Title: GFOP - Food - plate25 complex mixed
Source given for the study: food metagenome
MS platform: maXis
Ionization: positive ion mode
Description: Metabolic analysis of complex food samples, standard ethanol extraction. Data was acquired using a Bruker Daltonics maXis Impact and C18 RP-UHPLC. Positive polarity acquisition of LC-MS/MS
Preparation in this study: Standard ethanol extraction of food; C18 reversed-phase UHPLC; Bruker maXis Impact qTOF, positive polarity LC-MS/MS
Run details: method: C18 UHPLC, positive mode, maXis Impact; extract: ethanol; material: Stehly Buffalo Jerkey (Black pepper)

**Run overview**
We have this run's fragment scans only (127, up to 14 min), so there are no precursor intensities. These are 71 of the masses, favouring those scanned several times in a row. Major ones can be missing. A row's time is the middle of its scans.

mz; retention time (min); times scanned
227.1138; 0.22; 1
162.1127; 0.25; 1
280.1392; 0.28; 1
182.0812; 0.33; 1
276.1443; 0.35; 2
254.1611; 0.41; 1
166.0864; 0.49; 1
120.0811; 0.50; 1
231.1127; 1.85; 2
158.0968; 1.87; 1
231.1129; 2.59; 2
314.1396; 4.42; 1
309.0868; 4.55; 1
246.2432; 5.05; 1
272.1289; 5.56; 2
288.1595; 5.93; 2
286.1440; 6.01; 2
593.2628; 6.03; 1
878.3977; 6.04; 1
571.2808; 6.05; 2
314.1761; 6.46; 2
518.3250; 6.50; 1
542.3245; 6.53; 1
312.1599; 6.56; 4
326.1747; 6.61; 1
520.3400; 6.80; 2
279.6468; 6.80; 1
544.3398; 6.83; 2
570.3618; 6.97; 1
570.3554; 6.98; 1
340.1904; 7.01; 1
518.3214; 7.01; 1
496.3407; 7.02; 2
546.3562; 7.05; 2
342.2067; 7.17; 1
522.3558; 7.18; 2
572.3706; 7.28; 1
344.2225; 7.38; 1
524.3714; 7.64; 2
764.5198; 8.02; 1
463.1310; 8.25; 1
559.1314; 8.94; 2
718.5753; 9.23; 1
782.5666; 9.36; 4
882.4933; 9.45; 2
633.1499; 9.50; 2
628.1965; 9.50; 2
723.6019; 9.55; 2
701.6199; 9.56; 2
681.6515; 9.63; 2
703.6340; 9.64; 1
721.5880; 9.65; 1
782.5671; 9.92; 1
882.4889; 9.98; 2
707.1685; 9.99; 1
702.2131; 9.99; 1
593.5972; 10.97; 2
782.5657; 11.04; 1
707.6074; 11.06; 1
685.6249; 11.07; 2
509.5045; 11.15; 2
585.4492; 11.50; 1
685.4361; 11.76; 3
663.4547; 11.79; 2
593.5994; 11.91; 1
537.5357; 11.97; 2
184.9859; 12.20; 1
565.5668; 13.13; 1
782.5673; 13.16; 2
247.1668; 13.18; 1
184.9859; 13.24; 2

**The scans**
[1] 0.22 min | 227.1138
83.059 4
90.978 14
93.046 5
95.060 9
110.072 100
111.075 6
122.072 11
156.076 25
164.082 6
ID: Level 2: Carnosine | C9H14N4O3 | [M+H]+ | NCCC(=O)NC(Cc1cnc[nH]1)C(=O)O.
Peak assignments:
- 95.060 = C5H7N2+ (C4H8N2O3 lost)
- 110.072 = C5H8N3+ histidine immonium
- 122.072 = C6H8N3+ (C3H7NO3 lost)
- 156.076 = C6H10N3O2+ (piece *NC(Cc1cnc[nH]1)C(=O)O)
- 164.082 = C8H10N3O+ (CH5NO2 lost)

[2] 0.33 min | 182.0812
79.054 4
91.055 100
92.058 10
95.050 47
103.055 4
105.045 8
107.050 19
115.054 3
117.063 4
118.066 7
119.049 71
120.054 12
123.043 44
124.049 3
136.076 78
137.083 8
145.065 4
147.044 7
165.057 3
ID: [M+H]+ of Tyrosine (C9H11NO3); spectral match. NC(Cc1ccc(O)cc1)C(=O)O.
Peak assignments:
- 91.055 = C7H7+ benzyl/tropylium
- 95.050 = C6H7O+ (piece *c1ccc(O)cc1)
- 103.055 = C8H7+ (CH5NO3 lost)
- 107.050 = C7H7O+ hydroxybenzyl
- 118.066 = C8H8N+ (CH2O2 + H2O lost)
- 119.049 = C8H7O+ (CH5NO2 lost)
- 136.076 = C8H10NO+ tyrosine immonium
- 147.044 = C9H7O2+ (H2O + NH3 lost)

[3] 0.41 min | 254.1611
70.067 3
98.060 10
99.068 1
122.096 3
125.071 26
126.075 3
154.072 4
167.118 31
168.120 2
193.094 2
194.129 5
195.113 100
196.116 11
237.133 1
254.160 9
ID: Tentatively Verpacamide A, NC(N)=NCCCC1NC(=O)C2CCCN2C1=O or a related isomer (C11H19N5O2, [M+H]+). (p = 0.68). Likely class: Carboxylic acids and derivatives.
Peak assignments:
- 98.060 = C5H8NO+ (C6H12N4O lost)
- 125.071 = C6H9N2O+ (C5H11N3O lost)
- 167.118 = C9H15N2O+ (C2H5N3O lost)
- 194.129 = C10H16N3O+ (CH4N2O lost)
- 195.113 = C10H15N2O2+ (CH5N3 lost)
- 254.160 = C11H20N5O2+ precursor

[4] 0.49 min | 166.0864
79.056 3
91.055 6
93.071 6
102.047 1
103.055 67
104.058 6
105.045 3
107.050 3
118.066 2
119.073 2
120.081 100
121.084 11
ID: Neutral formula C9H11NO2 ([M+H]+); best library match Phenylalanine, SMILES NC(Cc1ccccc1)C(=O)O. Regioisomers cannot be ruled out by MS2. Compound class: Carboxylic acids and derivatives.
Peak assignments:
- 91.055 = C7H7+ benzyl/tropylium
- 93.071 = C7H9+ (piece *Cc1ccccc1)
- 103.055 = C8H7+ (CH5NO2 lost)
- 107.050 = C7H7O+ (C2H5NO lost)
- 118.066 = C8H8N+ (CH4O2 lost)
- 120.081 = C8H10N+ phenylalanine immonium

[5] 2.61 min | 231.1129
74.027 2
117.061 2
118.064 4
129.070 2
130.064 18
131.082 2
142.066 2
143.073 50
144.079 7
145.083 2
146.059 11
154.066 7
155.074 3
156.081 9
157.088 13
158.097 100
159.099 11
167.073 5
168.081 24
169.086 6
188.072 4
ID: [M+H]+, C13H14N2O2, C1c2c([nH]c3ccccc23)C(C)NC1C(=O)O, Tetrahydroharman-3-carboxylic acid [level 2].
Peak assignments:
- 142.066 = C10H8N+ (C3H7NO2 lost)
- 143.073 = C10H9N+•
- 154.066 = C11H8N+ (C2H7NO2 lost)
- 156.081 = C11H10N+ (C2H5NO2 lost)
- 158.097 = C11H12N+ (C2H3NO2 lost)
- 168.081 = C12H10N+ (CH5NO2 lost)
- 188.072 = C11H10NO2+ (C2H5N lost)

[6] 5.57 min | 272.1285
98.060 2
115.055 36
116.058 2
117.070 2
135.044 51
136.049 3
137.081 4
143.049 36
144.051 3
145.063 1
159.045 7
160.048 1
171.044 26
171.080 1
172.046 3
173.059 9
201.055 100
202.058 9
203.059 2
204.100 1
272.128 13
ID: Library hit: Piperyline; C16H17NO3; [M+H]+; O=C(C=CC=Cc1ccc2c(c1)OCO2)N1CCCC1. (Organoheterocyclic compounds / Benzodioxoles).
Peak assignments:
- 98.060 = C5H8NO+ (piece *C(=O)N1CCCC1)
- 115.055 = C9H7+ (C7H11NO3 lost)
- 117.070 = C9H9+ (C7H9NO3 lost)
- 135.044 = C8H7O2+ (C8H11NO lost)
- 143.049 = C10H7O+ (C6H11NO2 lost)
- 159.045 = C10H7O2+ (C6H11NO lost)
- 171.044 = C11H7O2+ (C5H11NO lost)
- 201.055 = C12H9O3+ (piece *C(=O)C=CC=Cc1ccc2c(c1)OCO2)
- 272.128 = C16H18NO3+ precursor

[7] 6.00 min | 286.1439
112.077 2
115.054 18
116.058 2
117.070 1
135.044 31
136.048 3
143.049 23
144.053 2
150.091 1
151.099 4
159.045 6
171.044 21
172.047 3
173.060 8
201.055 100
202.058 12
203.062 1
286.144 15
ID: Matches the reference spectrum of Piperine. Formula C17H19NO3, ion [M+H]+, structure O=C(C=CC=Cc1ccc2c(c1)OCO2)N1CCCCC1.
Peak assignments:
- 112.077 = C6H10NO+ (piece *C(=O)N1CCCCC1)
- 115.054 = C9H7+ (C8H13NO3 lost)
- 117.070 = C9H9+ (C8H11NO3 lost)
- 135.044 = C8H7O2+ (C9H13NO lost)
- 143.049 = C10H7O+ (C7H13NO2 lost)
- 159.045 = C10H7O2+ (C7H13NO lost)
- 171.044 = C11H7O2+ (C6H13NO lost)
- 173.060 = C11H9O2+ (piece *C=CC=Cc1ccc2c(c1)OCO2)
- 201.055 = C12H9O3+ (piece *C(=O)C=CC=Cc1ccc2c(c1)OCO2)
- 286.144 = C17H20NO3+ precursor

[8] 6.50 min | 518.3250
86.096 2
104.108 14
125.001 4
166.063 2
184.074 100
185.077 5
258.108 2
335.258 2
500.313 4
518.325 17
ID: lysophosphatidylcholine; LPC 18:3; C26H48NO7P; [M+H]+.
Peak assignments:
- 104.108 = C5H14NO+
- 184.074 = C5H15NO4P+
- 518.325 = C26H49NO7P+ precursor

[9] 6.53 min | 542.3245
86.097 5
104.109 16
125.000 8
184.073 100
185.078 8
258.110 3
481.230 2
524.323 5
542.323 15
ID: Lipid LPC 20:5 (C28H48NO7P, [M+H]+), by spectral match.
Peak assignments:
- 125.000 = C2H6O4P+
- 184.073 = C5H15NO4P+
- 258.110 = C8H21NO6P+
- 542.323 = C28H49NO7P+ precursor

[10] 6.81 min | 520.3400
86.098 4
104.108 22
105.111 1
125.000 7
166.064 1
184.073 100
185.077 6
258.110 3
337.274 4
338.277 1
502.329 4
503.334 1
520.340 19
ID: Lipid: LPC 18:2 (C26H50NO7P, [M+H]+).
Peak assignments:
- 104.108 = C5H14NO+
- 125.000 = C2H6O4P+
- 184.073 = C5H15NO4P+
- 520.340 = C26H51NO7P+ precursor

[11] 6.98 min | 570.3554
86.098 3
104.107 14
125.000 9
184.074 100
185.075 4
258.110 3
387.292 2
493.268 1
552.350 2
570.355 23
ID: [M+H]+ of LPC 22:5, C30H52NO7P (rule-based lipid annotation).
Peak assignments:
- 104.107 = C5H14NO+
- 125.000 = C2H6O4P+
- 184.074 = C5H15NO4P+
- 570.355 = C30H53NO7P+ precursor

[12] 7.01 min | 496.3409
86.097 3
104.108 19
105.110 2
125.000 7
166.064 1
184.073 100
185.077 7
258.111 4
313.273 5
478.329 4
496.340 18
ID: Level 3: LPC 16:0 | C24H50NO7P | [M+H]+.
Peak assignments:
- 104.108 = C5H14NO+
- 125.000 = C2H6O4P+
- 184.073 = C5H15NO4P+
- 496.340 = C24H51NO7P+ precursor

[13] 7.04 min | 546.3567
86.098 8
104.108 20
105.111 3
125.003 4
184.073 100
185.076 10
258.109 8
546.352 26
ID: LPC 20:3, C28H52NO7P, [M+H]+; lysophosphatidylcholine by its class-specific fragments.
Peak assignments:
- 104.108 = C5H14NO+
- 546.352 = C28H53NO7P+ precursor

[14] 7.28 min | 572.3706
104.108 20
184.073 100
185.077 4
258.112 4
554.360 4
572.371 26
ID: Fragments are those of a lysophosphatidylcholine. Mass fits LPC 22:4, C30H54NO7P, as [M+H]+.
Peak assignments:
- 104.108 = C5H14NO+
- 184.073 = C5H15NO4P+
- 258.112 = C8H21NO6P+
- 572.371 = C30H55NO7P+ precursor

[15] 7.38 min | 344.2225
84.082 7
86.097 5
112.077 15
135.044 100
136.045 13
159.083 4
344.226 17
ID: [M+H]+ of Piperolein B (C21H29NO3); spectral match. O=C(CCCCCCC=Cc1ccc2c(c1)OCO2)N1CCCCC1. Compound class: Benzodioxoles.
Peak assignments:
- 84.082 = C5H10N+ tetrahydropyridinium (piperidine type)
- 86.097 = C5H12N+ (piece *N1CCCCC1)
- 112.077 = C6H10NO+ (piece *C(=O)N1CCCCC1)
- 135.044 = C8H7O2+
- 344.226 = C21H30NO3+ precursor

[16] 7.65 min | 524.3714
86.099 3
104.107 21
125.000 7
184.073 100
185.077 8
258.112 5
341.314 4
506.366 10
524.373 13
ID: Lipid: LPC 18:0 (C26H54NO7P, [M+H]+). The spectrum gives chain length, not branching or attachment site.
Peak assignments:
- 104.107 = C5H14NO+
- 125.000 = C2H6O4P+
- 258.112 = C8H21NO6P+
- 524.373 = C26H55NO7P+ precursor

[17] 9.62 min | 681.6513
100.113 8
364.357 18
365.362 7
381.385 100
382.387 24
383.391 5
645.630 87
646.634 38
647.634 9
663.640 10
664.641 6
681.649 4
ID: Tentatively CCCCCCC(O)CCCCCCCCCCC(=O)NCCCCCCNC(=O)CCCCCCCCCCC(O)CCCCCC or a related isomer (C42H84N2O4, [M+H]+). (p = 0.51).
Peak assignments:
- 100.113 = C6H14N+
- 364.357 = C24H46NO+
- 381.385 = C24H49N2O+
- 645.630 = C42H81N2O2+ (2 H2O lost)
- 663.640 = C42H83N2O3+ (H2O lost)
- 681.649 = C42H85N2O4+ precursor

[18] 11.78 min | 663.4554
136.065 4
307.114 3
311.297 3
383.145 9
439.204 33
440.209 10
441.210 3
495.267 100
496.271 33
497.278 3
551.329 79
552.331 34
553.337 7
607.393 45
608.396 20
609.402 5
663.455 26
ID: Level 2: Tris(2,4-di-tert-butylphenyl)phosphate | C42H63O4P | [M+H]+ | CC(C)(C)c1ccc(OP(=O)(Oc2ccc(C(C)(C)C)cc2C(C)(C)C)Oc2ccc(C(C)(C)C)cc2C(C)(C)C)c(C(C)(C)C)c1 Isomers are not excluded. Compound class: Organic acids and derivatives > Organic phosphoric acids and derivatives.
Peak assignments:
- 439.204 = C26H32O4P+
- 495.267 = C30H40O4P+ (C12H24 lost)
- 551.329 = C34H48O4P+ (C8H16 lost)
- 607.393 = C38H56O4P+ (C4H8 lost)
- 663.455 = C42H64O4P+ precursor

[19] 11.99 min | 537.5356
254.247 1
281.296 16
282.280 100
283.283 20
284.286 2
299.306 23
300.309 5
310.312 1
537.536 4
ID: Tentatively N-[2-(hexadecanoylamino)ethyl]hexadecanamide, CCCCCCCCCCCCCCCC(=O)NCCNC(=O)CCCCCCCCCCCCCCC or a related isomer (C34H68N2O2, [M+H]+). (p = 0.68). Likely class: Fatty Acyls.
Peak assignments:
- 281.296 = C18H37N2+
- 282.280 = C18H36NO+
- 299.306 = C18H39N2O+
- 537.536 = C34H69N2O2+ precursor

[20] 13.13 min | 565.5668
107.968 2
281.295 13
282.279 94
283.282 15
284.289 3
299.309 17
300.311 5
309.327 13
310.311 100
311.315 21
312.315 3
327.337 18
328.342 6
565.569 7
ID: Tentatively N-[2-(hexadecanoylamino)ethyl]octadecanamide, CCCCCCCCCCCCCCCCCC(=O)NCCNC(=O)CCCCCCCCCCCCCCC or a related isomer (C36H72N2O2, [M+H]+). (p = 0.52). Likely class: Fatty Acyls.
Peak assignments:
- 281.295 = C18H37N2+
- 282.279 = C18H36NO+
- 309.327 = C20H41N2+
- 310.311 = C20H40NO+
- 327.337 = C20H43N2O+
- 565.569 = C36H73N2O2+ precursor
Chance of each structure for C36H72N2O2 [M+H]+:
- 43% N-[2-(hexadecanoylamino)ethyl]octadecanamide, CCCCCCCCCCCCCCCCCC(=O)NCCNC(=O)CCCCCCCCCCCCCCC
- 57% none of these

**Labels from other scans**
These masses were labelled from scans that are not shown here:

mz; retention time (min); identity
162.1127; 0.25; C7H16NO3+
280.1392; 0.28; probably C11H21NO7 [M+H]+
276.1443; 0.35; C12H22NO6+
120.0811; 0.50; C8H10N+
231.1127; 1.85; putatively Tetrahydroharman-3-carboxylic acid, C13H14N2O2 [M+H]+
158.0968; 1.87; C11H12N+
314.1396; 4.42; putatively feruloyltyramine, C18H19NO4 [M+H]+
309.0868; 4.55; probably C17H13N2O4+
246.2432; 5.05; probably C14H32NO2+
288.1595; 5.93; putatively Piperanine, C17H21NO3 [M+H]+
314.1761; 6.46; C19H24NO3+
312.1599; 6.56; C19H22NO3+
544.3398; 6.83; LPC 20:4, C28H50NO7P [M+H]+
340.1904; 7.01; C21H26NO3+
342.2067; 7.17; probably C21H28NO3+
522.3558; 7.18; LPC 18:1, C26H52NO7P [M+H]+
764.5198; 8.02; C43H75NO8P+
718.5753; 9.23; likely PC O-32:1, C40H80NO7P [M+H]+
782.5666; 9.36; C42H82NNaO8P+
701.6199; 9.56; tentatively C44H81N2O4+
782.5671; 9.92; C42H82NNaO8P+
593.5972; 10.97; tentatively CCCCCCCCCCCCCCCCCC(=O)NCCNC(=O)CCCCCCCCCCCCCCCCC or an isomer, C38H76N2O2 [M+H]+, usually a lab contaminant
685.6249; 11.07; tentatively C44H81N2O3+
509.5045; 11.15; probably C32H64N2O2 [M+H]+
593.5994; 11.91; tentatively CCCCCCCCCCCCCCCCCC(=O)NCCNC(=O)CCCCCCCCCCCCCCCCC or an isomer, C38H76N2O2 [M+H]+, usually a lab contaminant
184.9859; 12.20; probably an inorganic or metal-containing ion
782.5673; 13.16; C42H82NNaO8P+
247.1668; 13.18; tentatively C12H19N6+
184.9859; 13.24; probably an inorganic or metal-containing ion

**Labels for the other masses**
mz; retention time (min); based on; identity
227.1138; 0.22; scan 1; putatively Carnosine, C9H14N4O3 [M+H]+
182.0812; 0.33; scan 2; putatively Tyrosine, C9H11NO3 [M+H]+
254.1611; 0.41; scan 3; tentatively Verpacamide A or an isomer, C11H19N5O2 [M+H]+
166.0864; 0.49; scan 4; putatively Phenylalanine, C9H11NO2 [M+H]+
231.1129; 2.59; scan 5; putatively Tetrahydroharman-3-carboxylic acid, C13H14N2O2 [M+H]+
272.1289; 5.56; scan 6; putatively Piperyline, C16H17NO3 [M+H]+
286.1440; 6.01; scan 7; putatively Piperine, C17H19NO3 [M+H]+
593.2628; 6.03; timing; probably [2M+Na]+ of the molecule that gives 286.1440 (putatively Piperine)
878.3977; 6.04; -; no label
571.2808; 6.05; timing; probably [2M+H]+ of the molecule that gives 286.1440 (putatively Piperine)
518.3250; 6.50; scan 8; LPC 18:3, C26H48NO7P [M+H]+
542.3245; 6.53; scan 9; putatively LPC 20:5, C28H48NO7P [M+H]+
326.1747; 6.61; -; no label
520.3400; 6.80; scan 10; LPC 18:2, C26H50NO7P [M+H]+
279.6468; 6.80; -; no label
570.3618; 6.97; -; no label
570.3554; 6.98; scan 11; LPC 22:5, C30H52NO7P [M+H]+
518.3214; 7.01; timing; probably [M+Na]+ of the molecule that gives 496.3407 (LPC 16:0)
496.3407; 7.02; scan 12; LPC 16:0, C24H50NO7P [M+H]+
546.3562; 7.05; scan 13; LPC 20:3, C28H52NO7P [M+H]+
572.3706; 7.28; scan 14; LPC 22:4, C30H54NO7P [M+H]+
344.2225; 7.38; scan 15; putatively Piperolein B, C21H29NO3 [M+H]+
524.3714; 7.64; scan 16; LPC 18:0, C26H54NO7P [M+H]+
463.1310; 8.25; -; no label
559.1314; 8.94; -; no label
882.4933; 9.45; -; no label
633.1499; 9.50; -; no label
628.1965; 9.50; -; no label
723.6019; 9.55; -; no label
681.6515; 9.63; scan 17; tentatively CCCCCCC(O)CCCCCCCCCCC(=O)NCCCCCCNC(=O)CCCCCCCCCCC(O)CCCCCC or an isomer, C42H84N2O4 [M+H]+, usually a lab contaminant
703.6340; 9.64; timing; probably [M+Na]+ of the molecule that gives 681.6515 (C42H84N2O4), usually a lab contaminant
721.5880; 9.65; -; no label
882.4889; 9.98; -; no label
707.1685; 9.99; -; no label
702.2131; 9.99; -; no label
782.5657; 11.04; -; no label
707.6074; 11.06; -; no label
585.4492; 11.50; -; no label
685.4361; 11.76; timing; probably [M+Na]+ of the molecule that gives 663.4547 (putatively Tris(2,4-di-tert-butylphenyl)phosphate), usually a lab contaminant
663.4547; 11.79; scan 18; putatively Tris(2,4-di-tert-butylphenyl)phosphate, C42H63O4P [M+H]+, usually a lab contaminant
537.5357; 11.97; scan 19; tentatively N-[2-(hexadecanoylamino)ethyl]hexadecanamide or an isomer, C34H68N2O2 [M+H]+, usually a lab contaminant
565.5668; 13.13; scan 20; tentatively N-[2-(hexadecanoylamino)ethyl]octadecanamide or an isomer, C36H72N2O2 [M+H]+, usually a lab contaminant

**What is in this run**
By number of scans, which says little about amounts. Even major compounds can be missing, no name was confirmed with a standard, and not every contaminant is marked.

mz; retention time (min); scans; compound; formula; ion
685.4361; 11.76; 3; putatively Tris(2,4-di-tert-butylphenyl)phosphate, usually a lab contaminant; C42H63O4P; probably [M+Na]+
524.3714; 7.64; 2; LPC 18:0; C26H54NO7P; [M+H]+
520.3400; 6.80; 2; LPC 18:2; C26H50NO7P; [M+H]+
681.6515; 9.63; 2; tentatively CCCCCCC(O)CCCCCCCCCCC(=O)NCCCCCCNC(=O)CCCCCCCCCCC(O)CCCCCC or an isomer, usually a lab contaminant; C42H84N2O4; [M+H]+
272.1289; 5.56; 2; putatively Piperyline; C16H17NO3; [M+H]+
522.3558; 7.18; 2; LPC 18:1; C26H52NO7P; [M+H]+
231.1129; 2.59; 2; putatively Tetrahydroharman-3-carboxylic acid; C13H14N2O2; [M+H]+
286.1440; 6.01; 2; putatively Piperine; C17H19NO3; [M+H]+
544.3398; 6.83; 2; LPC 20:4; C28H50NO7P; [M+H]+
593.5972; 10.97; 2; tentatively CCCCCCCCCCCCCCCCCC(=O)NCCNC(=O)CCCCCCCCCCCCCCCCC or an isomer, usually a lab contaminant; C38H76N2O2; [M+H]+
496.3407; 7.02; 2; LPC 16:0; C24H50NO7P; [M+H]+
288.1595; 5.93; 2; putatively Piperanine; C17H21NO3; [M+H]+
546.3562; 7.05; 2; LPC 20:3; C28H52NO7P; [M+H]+
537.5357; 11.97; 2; tentatively N-[2-(hexadecanoylamino)ethyl]hexadecanamide or an isomer, usually a lab contaminant; C34H68N2O2; [M+H]+
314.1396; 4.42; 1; putatively feruloyltyramine; C18H19NO4; [M+H]+
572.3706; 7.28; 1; LPC 22:4; C30H54NO7P; [M+H]+
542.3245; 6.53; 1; putatively LPC 20:5; C28H48NO7P; [M+H]+
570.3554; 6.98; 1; LPC 22:5; C30H52NO7P; [M+H]+
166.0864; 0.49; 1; putatively Phenylalanine; C9H11NO2; [M+H]+
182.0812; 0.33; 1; putatively Tyrosine; C9H11NO3; [M+H]+
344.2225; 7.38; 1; putatively Piperolein B; C21H29NO3; [M+H]+
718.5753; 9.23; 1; likely PC O-32:1; C40H80NO7P; [M+H]+
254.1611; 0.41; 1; tentatively Verpacamide A or an isomer; C11H19N5O2; [M+H]+
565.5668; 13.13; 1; tentatively N-[2-(hexadecanoylamino)ethyl]octadecanamide or an isomer, usually a lab contaminant; C36H72N2O2; [M+H]+
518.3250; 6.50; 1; LPC 18:3; C26H48NO7P; [M+H]+
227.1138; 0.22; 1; putatively Carnosine; C9H14N4O3; [M+H]+